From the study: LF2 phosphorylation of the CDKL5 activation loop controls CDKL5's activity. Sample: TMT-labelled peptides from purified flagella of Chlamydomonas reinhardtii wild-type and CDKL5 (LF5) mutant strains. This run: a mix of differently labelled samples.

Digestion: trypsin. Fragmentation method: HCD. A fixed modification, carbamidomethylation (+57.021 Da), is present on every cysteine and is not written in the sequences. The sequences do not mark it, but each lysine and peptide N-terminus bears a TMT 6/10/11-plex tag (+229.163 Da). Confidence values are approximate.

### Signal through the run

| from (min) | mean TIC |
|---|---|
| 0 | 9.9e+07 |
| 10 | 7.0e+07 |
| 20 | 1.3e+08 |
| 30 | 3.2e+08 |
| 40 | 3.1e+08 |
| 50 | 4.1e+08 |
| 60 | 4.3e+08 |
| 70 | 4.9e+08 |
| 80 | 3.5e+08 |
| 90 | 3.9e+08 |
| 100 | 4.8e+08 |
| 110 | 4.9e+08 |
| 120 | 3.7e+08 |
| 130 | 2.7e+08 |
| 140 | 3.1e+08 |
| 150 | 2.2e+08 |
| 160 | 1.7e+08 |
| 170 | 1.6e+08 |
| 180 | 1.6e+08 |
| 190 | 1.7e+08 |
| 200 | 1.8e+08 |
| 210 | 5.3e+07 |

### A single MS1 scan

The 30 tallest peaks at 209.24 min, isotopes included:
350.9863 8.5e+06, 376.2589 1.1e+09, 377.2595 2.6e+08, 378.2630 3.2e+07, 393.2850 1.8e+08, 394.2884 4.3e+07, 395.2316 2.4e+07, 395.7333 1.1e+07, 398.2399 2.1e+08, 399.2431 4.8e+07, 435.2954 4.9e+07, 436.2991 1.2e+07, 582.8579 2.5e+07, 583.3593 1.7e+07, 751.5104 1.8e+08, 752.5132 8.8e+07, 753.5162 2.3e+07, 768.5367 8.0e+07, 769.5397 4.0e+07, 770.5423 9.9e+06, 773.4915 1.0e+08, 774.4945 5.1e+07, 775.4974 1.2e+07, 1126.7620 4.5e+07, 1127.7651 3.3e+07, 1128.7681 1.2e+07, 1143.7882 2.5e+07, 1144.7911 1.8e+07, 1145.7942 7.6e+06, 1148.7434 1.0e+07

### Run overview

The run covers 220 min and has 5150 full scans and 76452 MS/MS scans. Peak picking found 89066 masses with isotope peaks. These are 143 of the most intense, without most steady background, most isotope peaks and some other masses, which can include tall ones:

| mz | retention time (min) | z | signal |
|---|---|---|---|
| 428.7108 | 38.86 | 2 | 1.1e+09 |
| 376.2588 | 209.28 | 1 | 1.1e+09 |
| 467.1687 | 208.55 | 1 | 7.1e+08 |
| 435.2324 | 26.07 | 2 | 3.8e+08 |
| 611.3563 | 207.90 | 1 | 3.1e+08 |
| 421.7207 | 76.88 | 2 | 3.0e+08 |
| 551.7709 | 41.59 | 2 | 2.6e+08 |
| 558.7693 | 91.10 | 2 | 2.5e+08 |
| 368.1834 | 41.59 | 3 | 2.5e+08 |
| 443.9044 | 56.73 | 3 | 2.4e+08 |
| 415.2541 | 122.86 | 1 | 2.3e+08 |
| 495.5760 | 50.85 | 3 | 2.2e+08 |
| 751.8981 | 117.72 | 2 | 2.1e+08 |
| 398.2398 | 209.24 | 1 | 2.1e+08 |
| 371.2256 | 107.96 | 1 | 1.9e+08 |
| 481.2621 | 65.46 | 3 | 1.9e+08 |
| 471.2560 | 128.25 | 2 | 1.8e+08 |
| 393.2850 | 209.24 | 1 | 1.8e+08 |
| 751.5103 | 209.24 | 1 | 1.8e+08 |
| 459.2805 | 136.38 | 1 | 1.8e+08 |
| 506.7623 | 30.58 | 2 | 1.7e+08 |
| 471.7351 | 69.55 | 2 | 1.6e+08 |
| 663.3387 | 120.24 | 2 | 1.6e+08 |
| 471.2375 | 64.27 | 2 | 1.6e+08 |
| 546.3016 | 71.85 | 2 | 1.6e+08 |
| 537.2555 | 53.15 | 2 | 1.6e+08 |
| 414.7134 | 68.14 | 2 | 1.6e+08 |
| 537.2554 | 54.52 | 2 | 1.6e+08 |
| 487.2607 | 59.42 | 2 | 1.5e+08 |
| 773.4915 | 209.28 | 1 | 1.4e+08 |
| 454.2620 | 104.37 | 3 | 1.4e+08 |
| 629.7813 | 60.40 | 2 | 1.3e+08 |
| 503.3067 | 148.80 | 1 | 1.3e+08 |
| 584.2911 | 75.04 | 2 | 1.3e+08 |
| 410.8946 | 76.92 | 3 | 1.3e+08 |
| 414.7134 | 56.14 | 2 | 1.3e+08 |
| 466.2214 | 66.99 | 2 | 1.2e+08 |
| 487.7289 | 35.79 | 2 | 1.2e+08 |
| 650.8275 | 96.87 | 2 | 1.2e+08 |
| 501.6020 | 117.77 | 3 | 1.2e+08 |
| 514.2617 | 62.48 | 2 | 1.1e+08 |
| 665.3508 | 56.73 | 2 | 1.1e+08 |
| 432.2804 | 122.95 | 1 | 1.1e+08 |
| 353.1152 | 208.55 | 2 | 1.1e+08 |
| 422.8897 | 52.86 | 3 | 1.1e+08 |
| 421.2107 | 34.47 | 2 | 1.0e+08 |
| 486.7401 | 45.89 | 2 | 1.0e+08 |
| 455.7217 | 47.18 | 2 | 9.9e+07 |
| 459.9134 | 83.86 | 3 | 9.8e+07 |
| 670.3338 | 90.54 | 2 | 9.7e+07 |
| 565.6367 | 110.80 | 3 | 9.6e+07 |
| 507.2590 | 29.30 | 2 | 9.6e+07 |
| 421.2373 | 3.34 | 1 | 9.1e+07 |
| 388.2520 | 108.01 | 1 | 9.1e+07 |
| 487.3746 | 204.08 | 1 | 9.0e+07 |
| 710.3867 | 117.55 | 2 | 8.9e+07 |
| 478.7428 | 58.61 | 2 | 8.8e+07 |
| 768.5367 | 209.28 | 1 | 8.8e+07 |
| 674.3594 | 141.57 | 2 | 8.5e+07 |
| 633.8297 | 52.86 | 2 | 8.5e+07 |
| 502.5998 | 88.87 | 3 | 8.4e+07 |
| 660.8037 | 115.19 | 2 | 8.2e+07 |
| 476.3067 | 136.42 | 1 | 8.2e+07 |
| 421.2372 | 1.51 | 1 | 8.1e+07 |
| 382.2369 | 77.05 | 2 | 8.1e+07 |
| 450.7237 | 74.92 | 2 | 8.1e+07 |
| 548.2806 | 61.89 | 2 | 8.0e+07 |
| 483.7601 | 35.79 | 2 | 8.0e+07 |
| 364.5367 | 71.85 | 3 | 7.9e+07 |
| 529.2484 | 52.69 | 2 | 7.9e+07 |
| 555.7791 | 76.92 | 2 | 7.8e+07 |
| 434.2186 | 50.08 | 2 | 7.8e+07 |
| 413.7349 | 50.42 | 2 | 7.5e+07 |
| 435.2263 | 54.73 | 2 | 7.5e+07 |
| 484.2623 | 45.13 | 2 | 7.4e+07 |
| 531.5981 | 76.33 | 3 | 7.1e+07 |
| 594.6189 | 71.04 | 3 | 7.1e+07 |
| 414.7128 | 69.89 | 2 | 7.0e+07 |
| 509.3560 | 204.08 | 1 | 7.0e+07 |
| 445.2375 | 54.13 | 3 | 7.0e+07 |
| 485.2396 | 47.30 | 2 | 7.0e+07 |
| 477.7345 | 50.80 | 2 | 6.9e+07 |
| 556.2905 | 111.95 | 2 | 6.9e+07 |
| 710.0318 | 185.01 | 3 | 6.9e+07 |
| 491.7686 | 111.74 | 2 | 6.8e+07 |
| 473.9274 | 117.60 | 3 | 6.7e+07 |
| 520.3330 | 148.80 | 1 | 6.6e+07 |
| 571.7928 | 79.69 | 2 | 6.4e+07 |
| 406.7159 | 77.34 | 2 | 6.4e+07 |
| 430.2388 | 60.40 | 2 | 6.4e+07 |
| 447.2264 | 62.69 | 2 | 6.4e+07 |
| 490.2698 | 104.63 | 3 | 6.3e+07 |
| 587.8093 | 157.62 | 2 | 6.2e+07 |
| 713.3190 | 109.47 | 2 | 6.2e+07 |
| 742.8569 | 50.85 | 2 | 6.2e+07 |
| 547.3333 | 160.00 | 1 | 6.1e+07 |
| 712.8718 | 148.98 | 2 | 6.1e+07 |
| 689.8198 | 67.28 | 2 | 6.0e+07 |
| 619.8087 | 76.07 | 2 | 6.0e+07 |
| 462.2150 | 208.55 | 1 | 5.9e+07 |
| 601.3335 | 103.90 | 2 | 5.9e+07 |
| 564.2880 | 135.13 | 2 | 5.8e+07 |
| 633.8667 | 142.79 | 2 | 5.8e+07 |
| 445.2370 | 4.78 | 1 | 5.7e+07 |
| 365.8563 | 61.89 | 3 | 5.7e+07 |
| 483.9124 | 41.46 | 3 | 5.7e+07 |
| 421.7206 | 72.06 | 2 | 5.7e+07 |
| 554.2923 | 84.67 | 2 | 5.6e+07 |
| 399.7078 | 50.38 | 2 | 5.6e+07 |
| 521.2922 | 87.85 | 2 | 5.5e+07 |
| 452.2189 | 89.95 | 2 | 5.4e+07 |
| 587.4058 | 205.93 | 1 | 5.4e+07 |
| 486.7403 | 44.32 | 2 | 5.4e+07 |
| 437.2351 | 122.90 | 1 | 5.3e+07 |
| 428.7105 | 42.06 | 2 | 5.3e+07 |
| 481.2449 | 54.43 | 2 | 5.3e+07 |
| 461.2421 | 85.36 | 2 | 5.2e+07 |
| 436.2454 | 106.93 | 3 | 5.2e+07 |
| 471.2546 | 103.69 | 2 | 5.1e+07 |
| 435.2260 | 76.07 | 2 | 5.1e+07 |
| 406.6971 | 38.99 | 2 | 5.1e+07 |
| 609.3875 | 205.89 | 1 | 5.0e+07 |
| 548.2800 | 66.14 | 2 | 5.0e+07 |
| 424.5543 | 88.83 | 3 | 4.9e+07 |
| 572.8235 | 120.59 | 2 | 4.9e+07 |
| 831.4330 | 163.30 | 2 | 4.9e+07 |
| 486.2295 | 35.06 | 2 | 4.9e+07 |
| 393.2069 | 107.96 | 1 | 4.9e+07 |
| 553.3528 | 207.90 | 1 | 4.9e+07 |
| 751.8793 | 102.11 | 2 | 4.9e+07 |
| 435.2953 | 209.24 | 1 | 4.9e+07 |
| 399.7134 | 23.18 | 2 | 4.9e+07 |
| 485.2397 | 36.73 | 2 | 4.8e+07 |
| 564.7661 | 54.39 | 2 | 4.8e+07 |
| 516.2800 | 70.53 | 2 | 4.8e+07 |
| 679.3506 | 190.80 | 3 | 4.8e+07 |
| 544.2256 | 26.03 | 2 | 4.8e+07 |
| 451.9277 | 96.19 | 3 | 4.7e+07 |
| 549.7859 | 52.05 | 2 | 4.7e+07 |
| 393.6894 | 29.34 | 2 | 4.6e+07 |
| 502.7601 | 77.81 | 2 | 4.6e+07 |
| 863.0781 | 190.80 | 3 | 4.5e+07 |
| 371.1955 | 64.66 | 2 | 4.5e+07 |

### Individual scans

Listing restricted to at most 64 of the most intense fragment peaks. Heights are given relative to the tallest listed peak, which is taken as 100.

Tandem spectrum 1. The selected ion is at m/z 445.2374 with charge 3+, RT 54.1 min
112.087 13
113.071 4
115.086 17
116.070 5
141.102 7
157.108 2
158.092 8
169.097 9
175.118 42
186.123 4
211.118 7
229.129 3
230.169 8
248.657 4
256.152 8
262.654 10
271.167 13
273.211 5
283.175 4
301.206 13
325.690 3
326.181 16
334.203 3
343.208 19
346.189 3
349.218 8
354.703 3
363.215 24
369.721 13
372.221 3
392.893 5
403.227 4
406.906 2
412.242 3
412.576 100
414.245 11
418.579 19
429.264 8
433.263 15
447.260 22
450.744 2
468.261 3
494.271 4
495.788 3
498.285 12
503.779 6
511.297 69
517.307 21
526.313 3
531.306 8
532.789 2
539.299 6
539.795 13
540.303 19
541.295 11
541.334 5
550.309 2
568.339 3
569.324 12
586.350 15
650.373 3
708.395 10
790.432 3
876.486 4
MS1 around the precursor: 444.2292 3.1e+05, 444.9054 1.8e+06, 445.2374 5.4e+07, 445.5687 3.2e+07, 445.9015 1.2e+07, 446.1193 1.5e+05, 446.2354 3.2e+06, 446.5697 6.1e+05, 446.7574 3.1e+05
Best candidate: AQS(ph)ARPAPAR (very high)
Protein: Uncharacterized protein (CHLRE_08g375050v5, A8IZF3)
Fragment assignments: 412.576 is precursor-98^3 | 511.297 is y5 | 175.118 is y1 | 363.215 is b5-98^2 | 447.260 is b7-98^2 | 343.208 is y3 | 326.181 is y3-17 | 112.087 is immonium R-17 | 369.721 is y7^2 | 301.206 is b1 | 498.285 is b3-98 | 569.324 is b4-98 | 414.245 is y4 | 169.097 is int. PA | 230.169 is tag ion | 158.092 is y1-17 | 429.264 is b2 | 531.306 is b9-98^2 | 256.152 is y5^2 | 141.102 is int. PA-28 | 273.211 is a1 | 494.271 is y5-17 | 495.788 is b8-98^2 | 334.203 is y6^2 | 650.373 is y6-17 | 412.242 is b2-17 | 325.690 is y6-17^2 | 468.261 is y9-98^2 | 229.129 is y2-17 | 157.108 is y1-18

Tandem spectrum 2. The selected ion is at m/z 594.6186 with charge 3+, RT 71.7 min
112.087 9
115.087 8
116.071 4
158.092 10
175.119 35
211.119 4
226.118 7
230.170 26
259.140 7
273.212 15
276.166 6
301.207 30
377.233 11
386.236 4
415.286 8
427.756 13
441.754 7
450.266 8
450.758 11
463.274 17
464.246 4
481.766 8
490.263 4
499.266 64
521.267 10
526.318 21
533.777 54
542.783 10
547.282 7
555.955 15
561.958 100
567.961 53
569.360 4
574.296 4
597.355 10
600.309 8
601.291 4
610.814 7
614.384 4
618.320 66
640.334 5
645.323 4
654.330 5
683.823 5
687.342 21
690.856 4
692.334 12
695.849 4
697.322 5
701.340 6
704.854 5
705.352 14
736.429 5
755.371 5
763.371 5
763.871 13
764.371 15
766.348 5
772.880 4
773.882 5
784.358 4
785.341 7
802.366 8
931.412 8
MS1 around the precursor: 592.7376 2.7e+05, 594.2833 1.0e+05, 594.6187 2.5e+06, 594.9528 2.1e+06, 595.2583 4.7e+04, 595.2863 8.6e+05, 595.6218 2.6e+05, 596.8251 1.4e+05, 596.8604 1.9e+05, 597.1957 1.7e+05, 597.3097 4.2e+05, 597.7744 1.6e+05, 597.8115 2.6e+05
Best candidate: APQAREDS(ph)PGSTTR (very high)
Protein: RIB72 protein (CHLRE_02g091700v5, Q8LKK4)
Fragment assignments: 561.958 is precursor-98^3 | 618.320 is y6 | 499.266 is b7^2 | 533.777 is b8-98^2 | 175.119 is y1 | 301.207 is b1 | 230.170 is tag ion | 526.318 is b3 | 687.342 is y7-98 | 273.212 is a1 | 692.334 is y13-98^2 | 377.233 is b5^2 | 158.092 is y1-17 | 597.355 is b4 | 521.267 is y5 | 112.087 is immonium R-17 | 931.412 is y9-98 | 802.366 is y8-98 | 600.309 is y6-18 | 441.754 is b6^2 | 226.118 is int. PQ | 610.814 is b10-98^2 | 259.140 is y2-17 | 276.166 is y2 | 654.330 is b11-98^2 | 704.854 is b12-98^2 | 755.371 is b13-98^2 | 736.429 is b5-17 | 697.322 is int. PQARED | 569.360 is a4 | 601.291 is y6-17 | 464.246 is y4 | 490.263 is b7-18^2

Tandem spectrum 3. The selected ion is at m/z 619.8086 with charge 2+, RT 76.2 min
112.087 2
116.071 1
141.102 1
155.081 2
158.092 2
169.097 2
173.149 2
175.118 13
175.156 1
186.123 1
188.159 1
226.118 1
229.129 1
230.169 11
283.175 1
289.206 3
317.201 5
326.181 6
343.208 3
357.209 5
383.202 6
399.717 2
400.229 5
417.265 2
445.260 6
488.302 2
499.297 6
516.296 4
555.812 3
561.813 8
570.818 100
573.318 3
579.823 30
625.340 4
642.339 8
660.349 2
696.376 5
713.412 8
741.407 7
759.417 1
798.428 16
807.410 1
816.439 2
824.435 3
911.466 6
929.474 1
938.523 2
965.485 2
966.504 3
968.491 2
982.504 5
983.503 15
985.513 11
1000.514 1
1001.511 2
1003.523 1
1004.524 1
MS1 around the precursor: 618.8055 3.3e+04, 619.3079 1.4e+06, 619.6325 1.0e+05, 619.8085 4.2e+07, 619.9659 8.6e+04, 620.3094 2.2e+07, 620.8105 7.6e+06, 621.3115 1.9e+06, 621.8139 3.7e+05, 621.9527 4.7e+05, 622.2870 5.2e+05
Best candidate: SQAGS(ph)VGPAR (very high)
Protein: Uncharacterized protein (CHLRE_15g637050v5, A8JEB9)
Fragment assignments: 570.818 is precursor-98^2 | 798.428 is b7-98 | 175.118 is y1 | 230.169 is tag ion | 642.339 is b5-98 | 741.407 is b6-98 | 326.181 is y3-17 | 383.202 is y4-17 | 445.260 is b2 | 499.297 is y5 | 317.201 is b1 | 400.229 is y4 | 696.376 is y8-98 | 516.296 is b3 | 625.340 is y7-98 | 824.435 is y9-98 | 573.318 is b4 | 343.208 is y3 | 289.206 is a1 | 158.092 is y1-17 | 112.087 is immonium R-17 | 169.097 is int. PA | 488.302 is a3 | 417.265 is a2 | 155.081 is int. GP | 226.118 is int. GPA | 141.102 is int. PA-28 | 229.129 is y2-17

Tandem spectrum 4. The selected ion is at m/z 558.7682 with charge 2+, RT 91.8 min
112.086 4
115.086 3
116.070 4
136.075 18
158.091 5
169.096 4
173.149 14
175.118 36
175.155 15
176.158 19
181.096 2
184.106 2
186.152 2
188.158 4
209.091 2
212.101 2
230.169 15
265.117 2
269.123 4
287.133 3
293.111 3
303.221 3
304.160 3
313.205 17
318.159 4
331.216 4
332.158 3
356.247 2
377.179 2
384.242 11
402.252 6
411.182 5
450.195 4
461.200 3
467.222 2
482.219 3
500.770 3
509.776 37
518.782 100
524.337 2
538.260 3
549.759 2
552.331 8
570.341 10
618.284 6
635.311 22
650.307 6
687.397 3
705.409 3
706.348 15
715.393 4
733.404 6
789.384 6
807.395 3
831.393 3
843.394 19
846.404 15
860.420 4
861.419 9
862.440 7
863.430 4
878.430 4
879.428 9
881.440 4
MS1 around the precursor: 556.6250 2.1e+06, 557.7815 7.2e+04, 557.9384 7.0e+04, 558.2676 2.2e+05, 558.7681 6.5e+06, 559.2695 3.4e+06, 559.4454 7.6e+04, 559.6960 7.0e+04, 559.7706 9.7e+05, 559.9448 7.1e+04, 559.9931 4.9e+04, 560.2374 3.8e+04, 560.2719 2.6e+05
Best candidate: T(ph)APAYER (very high)
Protein: Uncharacterized protein (CHLRE_06g278194v5, A8J907)
Fragment assignments: 509.776 is precursor-98^2 | 175.118 is y1 | 635.311 is y5 | 136.075 is immonium Y | 706.348 is y6 | 230.169 is tag ion | 384.242 is b2-98 | 552.331 is b4-98 | 618.284 is y5-17 | 650.307 is b4 | 158.091 is y1-17 | 411.182 is b1 | 450.195 is y3-17 | 715.393 is b5-98 | 112.086 is immonium R-17 | 318.159 is y5^2 | 287.133 is y2-17 | 482.219 is b2 | 304.160 is y2 | 332.158 is int. PAY | 461.200 is int. PAYE | 538.260 is y4 | 467.222 is y3 | 549.759 is precursor-18^2

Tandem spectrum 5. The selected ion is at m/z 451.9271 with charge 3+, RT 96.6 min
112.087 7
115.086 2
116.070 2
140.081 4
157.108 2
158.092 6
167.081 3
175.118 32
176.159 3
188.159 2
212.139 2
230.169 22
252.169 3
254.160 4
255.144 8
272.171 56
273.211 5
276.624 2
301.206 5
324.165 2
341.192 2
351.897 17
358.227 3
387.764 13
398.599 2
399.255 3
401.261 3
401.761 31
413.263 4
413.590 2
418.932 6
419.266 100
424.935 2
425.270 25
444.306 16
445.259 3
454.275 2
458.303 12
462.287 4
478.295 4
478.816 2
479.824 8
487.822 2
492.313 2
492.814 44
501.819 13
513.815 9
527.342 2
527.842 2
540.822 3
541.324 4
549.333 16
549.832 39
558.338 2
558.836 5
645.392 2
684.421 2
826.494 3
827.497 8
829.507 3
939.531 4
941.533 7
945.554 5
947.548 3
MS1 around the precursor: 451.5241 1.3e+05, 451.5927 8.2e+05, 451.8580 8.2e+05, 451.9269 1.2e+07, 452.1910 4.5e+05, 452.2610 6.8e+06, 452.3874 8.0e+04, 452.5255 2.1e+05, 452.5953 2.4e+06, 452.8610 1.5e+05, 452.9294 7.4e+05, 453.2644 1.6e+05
Best candidate: AGSKLS(ph)PR (very high)
Protein: Calcium-transporting ATPase (CHLRE_12g505350v5, A0A2K3D2Z5)
Fragment assignments: 419.266 is precursor-98^3 | 272.171 is y2 | 492.814 is b6-98^2 | 175.118 is y1 | 401.761 is b4^2 | 230.169 is tag ion | 458.303 is b5^2 | 255.144 is y2-17 | 112.087 is immonium R-17 | 158.092 is y1-17 | 301.206 is b1 | 273.211 is a1 | 478.295 is y7-98^2 | 254.160 is y2-18 | 445.259 is b3 | 358.227 is b2 | 454.275 is y4-98 | 157.108 is y1-18 | 341.192 is y3-98

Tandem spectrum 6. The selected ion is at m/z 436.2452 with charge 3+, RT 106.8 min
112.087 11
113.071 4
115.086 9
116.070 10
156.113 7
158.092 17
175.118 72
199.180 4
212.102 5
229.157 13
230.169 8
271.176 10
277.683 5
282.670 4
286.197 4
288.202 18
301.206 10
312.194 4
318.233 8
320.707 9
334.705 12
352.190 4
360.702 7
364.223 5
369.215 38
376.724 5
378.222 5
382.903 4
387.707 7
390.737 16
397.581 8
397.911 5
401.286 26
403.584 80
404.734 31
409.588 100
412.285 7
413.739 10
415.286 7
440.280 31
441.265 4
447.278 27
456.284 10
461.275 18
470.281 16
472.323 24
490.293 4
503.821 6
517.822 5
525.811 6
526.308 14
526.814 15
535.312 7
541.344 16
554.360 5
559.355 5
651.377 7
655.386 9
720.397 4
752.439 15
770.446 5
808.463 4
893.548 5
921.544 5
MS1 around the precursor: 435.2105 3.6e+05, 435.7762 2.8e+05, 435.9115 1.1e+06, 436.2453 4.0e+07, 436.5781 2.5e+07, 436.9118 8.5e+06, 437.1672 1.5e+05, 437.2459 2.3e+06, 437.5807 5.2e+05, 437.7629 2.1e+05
Best candidate: ARPNS(ph)ALLR (very high)
Protein: Flagellar associated protein (CHLRE_16g654150v5, A0A2K3CT22)
Fragment assignments: 403.584 is precursor-98^3 | 175.118 is y1 | 369.215 is b5-98^2 | 404.734 is b6-98^2 | 440.280 is b2-17 | 401.286 is y3 | 472.323 is y4 | 461.275 is b7-98^2 | 288.202 is y2 | 158.092 is y1-17 | 541.344 is y5-98 | 752.439 is y7-98 | 229.157 is b2^2 | 334.705 is b4^2 | 112.087 is immonium R-17 | 271.176 is y2-17 | 301.206 is b1 | 655.386 is y6-98 | 230.169 is tag ion | 651.377 is b4-17 | 277.683 is b3^2 | 517.822 is b8-98^2 | 376.724 is y7-98^2 | 212.102 is int. PN | 554.360 is b3 | 921.544 is b7-98 | 808.463 is b6-98

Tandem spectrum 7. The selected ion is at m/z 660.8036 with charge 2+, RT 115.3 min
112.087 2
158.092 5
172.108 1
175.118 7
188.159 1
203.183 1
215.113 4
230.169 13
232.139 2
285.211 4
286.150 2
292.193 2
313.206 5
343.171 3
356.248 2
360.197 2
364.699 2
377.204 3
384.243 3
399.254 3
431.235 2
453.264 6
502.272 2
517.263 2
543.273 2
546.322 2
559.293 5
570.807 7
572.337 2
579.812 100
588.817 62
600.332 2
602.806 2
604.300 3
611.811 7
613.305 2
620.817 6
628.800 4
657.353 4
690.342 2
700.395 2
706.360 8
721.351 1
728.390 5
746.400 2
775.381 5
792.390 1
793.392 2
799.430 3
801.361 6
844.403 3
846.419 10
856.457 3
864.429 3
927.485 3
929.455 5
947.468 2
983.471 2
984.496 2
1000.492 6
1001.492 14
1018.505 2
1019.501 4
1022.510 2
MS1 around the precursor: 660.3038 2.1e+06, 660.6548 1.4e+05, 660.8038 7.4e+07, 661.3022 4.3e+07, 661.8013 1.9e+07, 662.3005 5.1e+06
Best candidate: M(ox)AS(ph)FGAAGAGR (very high)
Protein: Uncharacterized protein (CHLRE_17g740261v5, A0A2K3CRP4)
Fragment assignments: 230.169 is tag ion | 846.419 is y10-98 | 706.360 is y8 | 175.118 is y1 | 611.811 is precursor-98^2 | 158.092 is y1-17 | 775.381 is y9-98 | 559.293 is y7 | 215.113 is y2-17 | 628.800 is precursor-64^2 | 384.243 is b2-64 | 377.204 is b1 | 343.171 is y4-17 | 431.235 is y5 | 360.197 is y4 | 286.150 is y3-17 | 112.087 is immonium R-17 | 517.263 is b3-98 | 502.272 is y6 | 232.139 is y2 | 721.351 is b5-98 | 792.390 is b6-98

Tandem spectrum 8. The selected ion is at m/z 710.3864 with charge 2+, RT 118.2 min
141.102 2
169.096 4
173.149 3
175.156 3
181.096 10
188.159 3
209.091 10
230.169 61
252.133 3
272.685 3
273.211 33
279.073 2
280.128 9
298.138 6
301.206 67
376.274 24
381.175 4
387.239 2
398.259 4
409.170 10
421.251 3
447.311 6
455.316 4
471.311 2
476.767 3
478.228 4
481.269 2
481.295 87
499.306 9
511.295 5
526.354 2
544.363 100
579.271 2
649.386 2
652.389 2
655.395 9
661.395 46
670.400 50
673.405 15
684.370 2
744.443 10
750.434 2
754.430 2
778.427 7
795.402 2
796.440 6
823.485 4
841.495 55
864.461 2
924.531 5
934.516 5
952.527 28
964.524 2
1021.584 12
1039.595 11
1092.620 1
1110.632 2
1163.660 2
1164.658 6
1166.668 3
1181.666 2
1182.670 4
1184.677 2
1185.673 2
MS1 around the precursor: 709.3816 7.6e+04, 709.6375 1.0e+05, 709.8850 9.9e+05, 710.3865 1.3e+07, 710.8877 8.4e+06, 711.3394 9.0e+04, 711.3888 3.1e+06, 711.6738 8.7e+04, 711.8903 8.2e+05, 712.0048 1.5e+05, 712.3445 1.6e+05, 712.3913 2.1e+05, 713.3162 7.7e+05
Best candidate: APT(ph)PAEPAK (very high)
Protein: Uncharacterized protein (CHLRE_12g498200v5, A8JGK2)
Fragment assignments: 544.363 is y3 | 481.295 is b3-98 | 301.206 is b1 | 230.169 is tag ion | 841.495 is y6 | 661.395 is precursor-98^2 | 273.211 is a1 | 376.274 is y1 | 673.405 is y4 | 1021.584 is y8-98 | 744.443 is y5 | 655.395 is y4-18 | 280.128 is int. PAE-18 | 778.427 is b6-98 | 298.138 is int. PAE | 447.311 is y2 | 511.295 is y8-98^2 | 924.531 is y7-98 | 823.485 is y6-18 | 169.096 is int. PA | 398.259 is b2 | 421.251 is y6^2 | 526.354 is y3-18 | 649.386 is b5-98 | 579.271 is b3 | 141.102 is int. PA-28 | 279.073 is int. PT(ph)

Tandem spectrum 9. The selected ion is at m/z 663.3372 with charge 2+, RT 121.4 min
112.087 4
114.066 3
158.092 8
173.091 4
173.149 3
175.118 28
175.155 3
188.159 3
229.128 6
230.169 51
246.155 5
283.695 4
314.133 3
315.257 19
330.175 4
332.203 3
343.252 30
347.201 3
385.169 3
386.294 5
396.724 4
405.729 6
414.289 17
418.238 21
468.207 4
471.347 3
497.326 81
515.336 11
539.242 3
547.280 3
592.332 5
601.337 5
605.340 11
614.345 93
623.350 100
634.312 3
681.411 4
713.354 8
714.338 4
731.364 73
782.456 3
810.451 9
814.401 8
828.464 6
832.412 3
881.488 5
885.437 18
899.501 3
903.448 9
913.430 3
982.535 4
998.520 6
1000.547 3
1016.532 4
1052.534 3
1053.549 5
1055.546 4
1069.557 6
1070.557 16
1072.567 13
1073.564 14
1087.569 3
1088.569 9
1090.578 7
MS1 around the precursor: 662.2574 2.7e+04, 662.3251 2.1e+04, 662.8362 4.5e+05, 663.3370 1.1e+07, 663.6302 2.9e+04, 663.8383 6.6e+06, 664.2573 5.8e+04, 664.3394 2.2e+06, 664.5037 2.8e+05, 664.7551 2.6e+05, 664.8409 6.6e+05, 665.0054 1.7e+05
Best candidate: LAT(ph)PSEATAR (very high)
Protein: Uncharacterized protein (CHLRE_12g531800v5, A8IVW2)
Fragment assignments: 614.345 is precursor-98^2 | 497.326 is b3-98 | 731.364 is y7 | 230.169 is tag ion | 343.252 is b1 | 175.118 is y1 | 418.238 is y4 | 315.257 is a1 | 885.437 is y9-98 | 414.289 is b2 | 810.451 is b6-98 | 814.401 is y8-98 | 713.354 is y7-18 | 158.092 is y1-17 | 229.128 is y2-17 | 386.294 is a2 | 246.155 is y2 | 881.488 is b7-98 | 112.087 is immonium R-17 | 330.175 is y3-17 | 714.338 is y7-17 | 173.091 is int. AT | 681.411 is b5-98 | 982.535 is b8-98 | 547.280 is y5 | 385.169 is int. PSEA | 634.312 is y6 | 314.133 is int. PSE | 347.201 is y3

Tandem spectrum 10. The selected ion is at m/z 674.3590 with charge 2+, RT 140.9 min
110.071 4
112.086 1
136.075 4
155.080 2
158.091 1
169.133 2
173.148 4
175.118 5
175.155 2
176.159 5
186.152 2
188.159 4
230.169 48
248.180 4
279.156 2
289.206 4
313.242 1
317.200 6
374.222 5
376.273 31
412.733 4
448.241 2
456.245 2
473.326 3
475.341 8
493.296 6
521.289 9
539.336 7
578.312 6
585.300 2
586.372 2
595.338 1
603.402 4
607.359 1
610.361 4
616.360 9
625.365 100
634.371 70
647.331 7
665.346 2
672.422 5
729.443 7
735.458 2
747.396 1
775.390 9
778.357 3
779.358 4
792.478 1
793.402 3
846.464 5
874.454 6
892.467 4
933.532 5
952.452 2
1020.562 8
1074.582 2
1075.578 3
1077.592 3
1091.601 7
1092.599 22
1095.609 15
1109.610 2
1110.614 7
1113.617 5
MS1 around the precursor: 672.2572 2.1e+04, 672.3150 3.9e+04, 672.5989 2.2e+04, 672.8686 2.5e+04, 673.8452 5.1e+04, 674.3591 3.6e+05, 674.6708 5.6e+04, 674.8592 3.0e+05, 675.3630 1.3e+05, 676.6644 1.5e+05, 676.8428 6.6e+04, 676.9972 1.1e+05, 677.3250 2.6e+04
Best candidate: SGFGS(ph)QVK (very high)
Protein: Uncharacterized protein (CHLRE_06g261900v5, A8HXB8)
Fragment assignments: 625.365 is precursor-98^2 | 230.169 is tag ion | 376.273 is y1 | 521.289 is b3 | 775.390 is b6-98 | 475.341 is y2 | 729.443 is y5-98 | 647.331 is b5-98 | 874.454 is b7-98 | 317.200 is b1 | 493.296 is a3 | 578.312 is b4 | 672.422 is y4-98 | 374.222 is b2 | 933.532 is y7-98 | 603.402 is y3 | 289.206 is a1 | 665.346 is precursor-18^2 | 586.372 is y3-17

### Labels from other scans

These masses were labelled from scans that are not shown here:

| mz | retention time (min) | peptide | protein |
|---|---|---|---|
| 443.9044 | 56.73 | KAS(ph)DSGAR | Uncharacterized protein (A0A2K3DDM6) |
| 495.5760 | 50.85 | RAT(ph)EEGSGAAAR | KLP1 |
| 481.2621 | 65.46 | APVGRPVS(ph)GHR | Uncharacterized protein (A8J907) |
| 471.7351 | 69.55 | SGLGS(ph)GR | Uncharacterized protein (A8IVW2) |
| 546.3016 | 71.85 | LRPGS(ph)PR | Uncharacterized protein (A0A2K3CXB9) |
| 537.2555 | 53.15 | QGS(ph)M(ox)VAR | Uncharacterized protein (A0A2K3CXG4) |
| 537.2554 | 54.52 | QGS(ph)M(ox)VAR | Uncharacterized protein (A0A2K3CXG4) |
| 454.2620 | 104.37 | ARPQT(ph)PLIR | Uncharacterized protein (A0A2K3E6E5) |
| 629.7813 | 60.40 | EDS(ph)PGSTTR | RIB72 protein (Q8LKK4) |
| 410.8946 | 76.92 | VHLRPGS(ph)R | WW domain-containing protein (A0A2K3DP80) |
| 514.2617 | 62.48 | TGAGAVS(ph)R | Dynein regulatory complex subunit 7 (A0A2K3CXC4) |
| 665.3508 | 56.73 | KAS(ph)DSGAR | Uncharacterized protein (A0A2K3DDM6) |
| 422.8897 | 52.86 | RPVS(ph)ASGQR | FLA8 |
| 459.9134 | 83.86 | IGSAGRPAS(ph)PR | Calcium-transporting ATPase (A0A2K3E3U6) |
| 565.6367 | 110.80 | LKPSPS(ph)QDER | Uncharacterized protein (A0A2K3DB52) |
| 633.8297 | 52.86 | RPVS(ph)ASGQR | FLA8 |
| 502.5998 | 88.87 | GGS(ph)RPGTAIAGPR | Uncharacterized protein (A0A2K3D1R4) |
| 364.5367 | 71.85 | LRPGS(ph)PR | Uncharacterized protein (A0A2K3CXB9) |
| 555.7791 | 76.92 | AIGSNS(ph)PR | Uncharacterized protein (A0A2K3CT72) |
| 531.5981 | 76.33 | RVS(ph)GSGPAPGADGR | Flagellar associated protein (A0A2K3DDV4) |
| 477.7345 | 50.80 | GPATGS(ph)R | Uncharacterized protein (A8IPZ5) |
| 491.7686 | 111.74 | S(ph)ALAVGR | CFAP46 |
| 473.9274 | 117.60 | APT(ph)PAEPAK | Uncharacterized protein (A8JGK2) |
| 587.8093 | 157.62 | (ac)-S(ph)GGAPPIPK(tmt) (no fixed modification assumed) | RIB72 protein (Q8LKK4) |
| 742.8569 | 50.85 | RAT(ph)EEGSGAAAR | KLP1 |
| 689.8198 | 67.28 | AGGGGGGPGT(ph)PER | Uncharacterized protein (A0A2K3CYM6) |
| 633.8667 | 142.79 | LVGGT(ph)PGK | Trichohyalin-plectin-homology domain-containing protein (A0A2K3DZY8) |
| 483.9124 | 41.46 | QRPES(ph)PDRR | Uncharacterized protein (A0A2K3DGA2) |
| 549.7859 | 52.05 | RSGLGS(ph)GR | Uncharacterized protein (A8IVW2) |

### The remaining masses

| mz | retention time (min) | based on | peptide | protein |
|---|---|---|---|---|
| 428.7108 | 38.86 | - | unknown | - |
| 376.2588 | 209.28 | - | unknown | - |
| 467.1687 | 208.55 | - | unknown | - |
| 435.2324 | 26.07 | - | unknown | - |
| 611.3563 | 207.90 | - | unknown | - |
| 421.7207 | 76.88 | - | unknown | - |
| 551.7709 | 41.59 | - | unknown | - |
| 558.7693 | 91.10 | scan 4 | T(ph)APAYER | Uncharacterized protein (A8J907) |
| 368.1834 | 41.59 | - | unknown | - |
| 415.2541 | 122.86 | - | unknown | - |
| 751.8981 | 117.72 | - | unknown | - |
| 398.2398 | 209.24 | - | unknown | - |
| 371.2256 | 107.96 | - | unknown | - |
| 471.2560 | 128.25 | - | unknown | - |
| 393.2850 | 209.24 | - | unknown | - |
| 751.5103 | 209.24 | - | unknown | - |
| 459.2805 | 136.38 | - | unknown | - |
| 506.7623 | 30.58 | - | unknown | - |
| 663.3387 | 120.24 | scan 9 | LAT(ph)PSEATAR | Uncharacterized protein (A8IVW2) |
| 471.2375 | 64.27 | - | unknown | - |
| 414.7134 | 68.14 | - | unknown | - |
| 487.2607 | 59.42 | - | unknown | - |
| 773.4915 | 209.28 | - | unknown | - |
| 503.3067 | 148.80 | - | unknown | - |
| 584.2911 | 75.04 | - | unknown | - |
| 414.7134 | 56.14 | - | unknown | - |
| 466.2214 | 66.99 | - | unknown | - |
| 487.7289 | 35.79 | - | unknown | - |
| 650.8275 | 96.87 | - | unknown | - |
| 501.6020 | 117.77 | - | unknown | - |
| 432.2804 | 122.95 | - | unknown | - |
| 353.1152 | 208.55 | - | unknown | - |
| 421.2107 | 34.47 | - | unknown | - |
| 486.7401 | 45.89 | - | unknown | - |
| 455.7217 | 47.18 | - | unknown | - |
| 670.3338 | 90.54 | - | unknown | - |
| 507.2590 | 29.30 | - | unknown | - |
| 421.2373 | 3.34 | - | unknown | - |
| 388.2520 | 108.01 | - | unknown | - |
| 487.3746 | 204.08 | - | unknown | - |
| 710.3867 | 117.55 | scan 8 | APT(ph)PAEPAK | Uncharacterized protein (A8JGK2) |
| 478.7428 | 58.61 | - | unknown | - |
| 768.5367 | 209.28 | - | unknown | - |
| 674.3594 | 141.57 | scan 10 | SGFGS(ph)QVK | Uncharacterized protein (A8HXB8) |
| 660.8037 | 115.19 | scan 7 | M(ox)AS(ph)FGAAGAGR | Uncharacterized protein (A0A2K3CRP4) |
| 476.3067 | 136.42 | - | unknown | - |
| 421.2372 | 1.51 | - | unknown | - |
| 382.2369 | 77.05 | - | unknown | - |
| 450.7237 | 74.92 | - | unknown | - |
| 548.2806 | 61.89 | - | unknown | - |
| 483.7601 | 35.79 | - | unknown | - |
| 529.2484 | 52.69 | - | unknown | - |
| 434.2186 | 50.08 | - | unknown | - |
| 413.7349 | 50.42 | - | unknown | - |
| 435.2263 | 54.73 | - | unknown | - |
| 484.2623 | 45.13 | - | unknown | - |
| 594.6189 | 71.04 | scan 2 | APQAREDS(ph)PGSTTR | RIB72 protein (Q8LKK4) |
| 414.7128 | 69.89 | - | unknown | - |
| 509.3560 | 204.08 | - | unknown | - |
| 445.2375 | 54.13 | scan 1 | AQS(ph)ARPAPAR | Uncharacterized protein (A8IZF3) |
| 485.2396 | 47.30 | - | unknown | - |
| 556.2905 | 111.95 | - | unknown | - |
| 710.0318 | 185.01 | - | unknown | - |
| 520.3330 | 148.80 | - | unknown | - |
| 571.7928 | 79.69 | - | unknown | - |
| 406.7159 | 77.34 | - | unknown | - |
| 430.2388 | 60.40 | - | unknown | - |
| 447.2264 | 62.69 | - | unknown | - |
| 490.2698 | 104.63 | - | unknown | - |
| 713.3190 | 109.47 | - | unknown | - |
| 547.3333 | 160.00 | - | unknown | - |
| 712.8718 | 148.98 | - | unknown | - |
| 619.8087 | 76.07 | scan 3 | SQAGS(ph)VGPAR | Uncharacterized protein (A8JEB9) |
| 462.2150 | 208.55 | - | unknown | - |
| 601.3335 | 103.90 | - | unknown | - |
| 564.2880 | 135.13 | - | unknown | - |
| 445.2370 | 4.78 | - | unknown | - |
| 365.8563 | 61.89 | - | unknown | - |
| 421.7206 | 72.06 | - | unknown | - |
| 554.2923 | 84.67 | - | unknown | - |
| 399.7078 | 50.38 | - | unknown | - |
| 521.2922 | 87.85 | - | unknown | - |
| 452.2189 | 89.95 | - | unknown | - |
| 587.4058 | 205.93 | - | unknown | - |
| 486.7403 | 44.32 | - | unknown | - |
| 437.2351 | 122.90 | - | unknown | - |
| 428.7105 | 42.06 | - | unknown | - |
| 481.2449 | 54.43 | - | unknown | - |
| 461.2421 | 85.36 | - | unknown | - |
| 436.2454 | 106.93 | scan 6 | ARPNS(ph)ALLR | Flagellar associated protein (A0A2K3CT22) |
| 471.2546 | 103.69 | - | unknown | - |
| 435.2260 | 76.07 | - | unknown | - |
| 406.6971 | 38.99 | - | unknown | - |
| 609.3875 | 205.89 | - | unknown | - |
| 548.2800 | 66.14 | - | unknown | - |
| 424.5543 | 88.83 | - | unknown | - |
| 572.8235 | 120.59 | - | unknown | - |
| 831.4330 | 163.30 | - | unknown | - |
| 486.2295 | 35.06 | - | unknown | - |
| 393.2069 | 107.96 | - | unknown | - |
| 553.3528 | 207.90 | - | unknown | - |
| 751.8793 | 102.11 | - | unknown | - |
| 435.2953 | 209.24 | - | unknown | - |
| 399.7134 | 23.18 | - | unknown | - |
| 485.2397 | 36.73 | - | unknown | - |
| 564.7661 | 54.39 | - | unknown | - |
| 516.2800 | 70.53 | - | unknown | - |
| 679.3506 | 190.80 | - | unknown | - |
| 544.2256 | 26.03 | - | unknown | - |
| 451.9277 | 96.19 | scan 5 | AGSKLS(ph)PR | Calcium-transporting ATPase (A0A2K3D2Z5) |
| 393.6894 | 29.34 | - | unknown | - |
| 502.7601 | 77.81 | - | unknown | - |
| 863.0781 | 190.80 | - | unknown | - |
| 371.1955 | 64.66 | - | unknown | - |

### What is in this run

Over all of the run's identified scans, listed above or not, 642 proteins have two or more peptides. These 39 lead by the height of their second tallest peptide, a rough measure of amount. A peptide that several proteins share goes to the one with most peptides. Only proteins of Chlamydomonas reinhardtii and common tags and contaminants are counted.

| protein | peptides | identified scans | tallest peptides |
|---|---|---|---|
| Uncharacterized protein (CHLRE_06g278194v5, A8J907) | 10 | 53 | 2.5e+08 1.9e+08 2.4e+06 |
| Uncharacterized protein (CHLRE_12g531800v5, A8IVW2) | 7 | 41 | 1.6e+08 1.6e+08 4.7e+07 |
| RIB72 protein (CHLRE_02g091700v5, Q8LKK4) | 24 | 95 | 1.3e+08 7.1e+07 6.2e+07 |
| Uncharacterized protein (CHLRE_10g450450v5, A0A2K3DB52) | 20 | 209 | 9.6e+07 3.5e+07 1.7e+07 |
| Trichohyalin-plectin-homology domain-containing protein (CHLRE_02g073500v5, A0A2K3DZY8) | 11 | 134 | 5.8e+07 3.1e+07 8.7e+06 |
| Uncharacterized protein (CHLRE_17g703850v5, A8IPZ5) | 19 | 57 | 6.9e+07 3.1e+07 1.8e+07 |
| Tektin (CHLREDRAFT_24358, A8J8F6) | 27 | 98 | 3.3e+07 2.9e+07 7.1e+06 |
| Uncharacterized protein (CHLRE_06g261900v5, A8HXB8) | 22 | 78 | 8.5e+07 2.8e+07 8.4e+06 |
| Uncharacterized protein (CHLRE_01g025400v5, A0A2K3E6E5) | 25 | 108 | 1.4e+08 2.7e+07 1.2e+07 |
| Uncharacterized protein (CHLRE_07g350350v5, A8IU61) | 7 | 52 | 3.6e+07 2.7e+07 5.5e+06 |
| Uncharacterized protein (CHLRE_07g354850v5, A0A2K3DLM1) | 8 | 20 | 2.7e+07 2.6e+07 4.8e+05 |
| Flagellar associated protein (CHLRE_09g387689v5, A0A2K3DDV4) | 11 | 42 | 7.1e+07 2.5e+07 6.9e+06 |
| Uncharacterized protein (CHLRE_03g161550v5, A8IFZ1) | 14 | 61 | 2.9e+07 2.4e+07 2.2e+07 |
| Calcium-transporting ATPase (CHLRE_12g505350v5, A0A2K3D2Z5) | 9 | 59 | 4.7e+07 2.4e+07 4.1e+05 |
| Uncharacterized protein (CHLRE_16g656200v5, A0A2K3CT72) | 6 | 21 | 7.8e+07 2.4e+07 2.3e+05 |
| PF6 protein (CHLRE_10g434400v5, Q9ATK5) | 20 | 91 | 3.3e+07 2.2e+07 4.1e+06 |
| SAM domain-containing protein (CHLRE_01g004550v5, A0A2K3E531) | 30 | 126 | 4.0e+07 1.9e+07 1.1e+07 |
| TRAF3-interacting protein 1 (CHLRE_11g467739v5, A8JBY2) | 8 | 37 | 3.8e+07 1.8e+07 2.2e+06 |
| Deleted in lung and esophageal cancer protein 1 Ig-like domain-containing protein (CHLRE_06g296850v5, A0A2K3DQM4) | 12 | 58 | 3.7e+07 1.7e+07 1.5e+07 |
| Parkin-co-regulated gene product (PACRG, B1B601) | 19 | 118 | 3.2e+07 1.6e+07 5.0e+06 |
| Uncharacterized protein (CHLRE_01g019900v5, A0A2K3E5Z8) | 15 | 89 | 2.1e+07 1.6e+07 5.8e+06 |
| Uncharacterized protein (CHLRE_08g375050v5, A8IZF3) | 13 | 55 | 7.0e+07 1.6e+07 1.1e+07 |
| Uncharacterized protein (CHLRE_05g243801v5, A0A2K3DSB2) | 14 | 47 | 2.0e+07 1.6e+07 1.3e+07 |
| WW domain-containing protein (CHLRE_06g278234v5, A0A2K3DP80) | 10 | 61 | 1.3e+08 1.5e+07 5.9e+06 |
| EF-hand domain-containing protein (CHLRE_12g505250v5, A8IJV3) | 6 | 51 | 3.5e+07 1.5e+07 3.9e+06 |
| Uncharacterized protein (CHLRE_04g216000v5, A0A2K3DTQ6) | 14 | 80 | 2.1e+07 1.4e+07 2.5e+06 |
| Tubulin alpha-1 chain (TUBA1, P09204) | 19 | 76 | 3.0e+07 1.4e+07 1.3e+07 |
| Flagellar associated protein (CHLRE_16g654150v5, A0A2K3CT22) | 9 | 41 | 5.2e+07 1.4e+07 3.2e+06 |
| Uncharacterized protein (CHLRE_01g022750v5, A0A2K3E663) | 12 | 29 | 1.9e+07 1.4e+07 4.8e+05 |
| Uncharacterized protein (CHLRE_08g358561v5, A0A2K3DGA2) | 4 | 13 | 5.7e+07 1.4e+07 4.5e+06 |
| Uncharacterized protein (CHLRE_12g484900v5, A0A2K3D1R4) | 15 | 85 | 8.4e+07 1.3e+07 1.3e+06 |
| Flagellar radial spoke protein 3 (RSP3, P12759) | 12 | 165 | 1.9e+07 1.2e+07 1.1e+07 |
| Tubulin beta-1/beta-2 chain (TUBB1, P04690) | 21 | 100 | 8.4e+07 1.2e+07 1.2e+07 |
| EF-hand domain-containing protein (CHLRE_16g652400v5, A0A2K3CSY2) | 25 | 79 | 2.0e+07 1.1e+07 8.5e+06 |
| Uncharacterized protein (CHLRE_11g475600v5, A0A2K3D8B9) | 25 | 73 | 1.2e+07 1.1e+07 4.1e+06 |
| Dynein regulatory complex subunit 7 (CHLRE_14g612700v5, A0A2K3CXC4) | 9 | 41 | 1.1e+08 1.1e+07 3.1e+06 |
| Uncharacterized protein (CHLRE_15g639100v5, A0A2K3CWR1) | 16 | 55 | 1.5e+07 1.0e+07 3.5e+06 |
| Spermatogenesis-associated protein 17 (CHLRE_11g482300v5, A0A2K3D8V0) | 7 | 28 | 1.7e+07 1.0e+07 4.7e+06 |
| Cilia- and flagella-associated protein 99 (CFAP99, A8IUG5) | 4 | 12 | 1.4e+07 9.8e+06 3.1e+06 |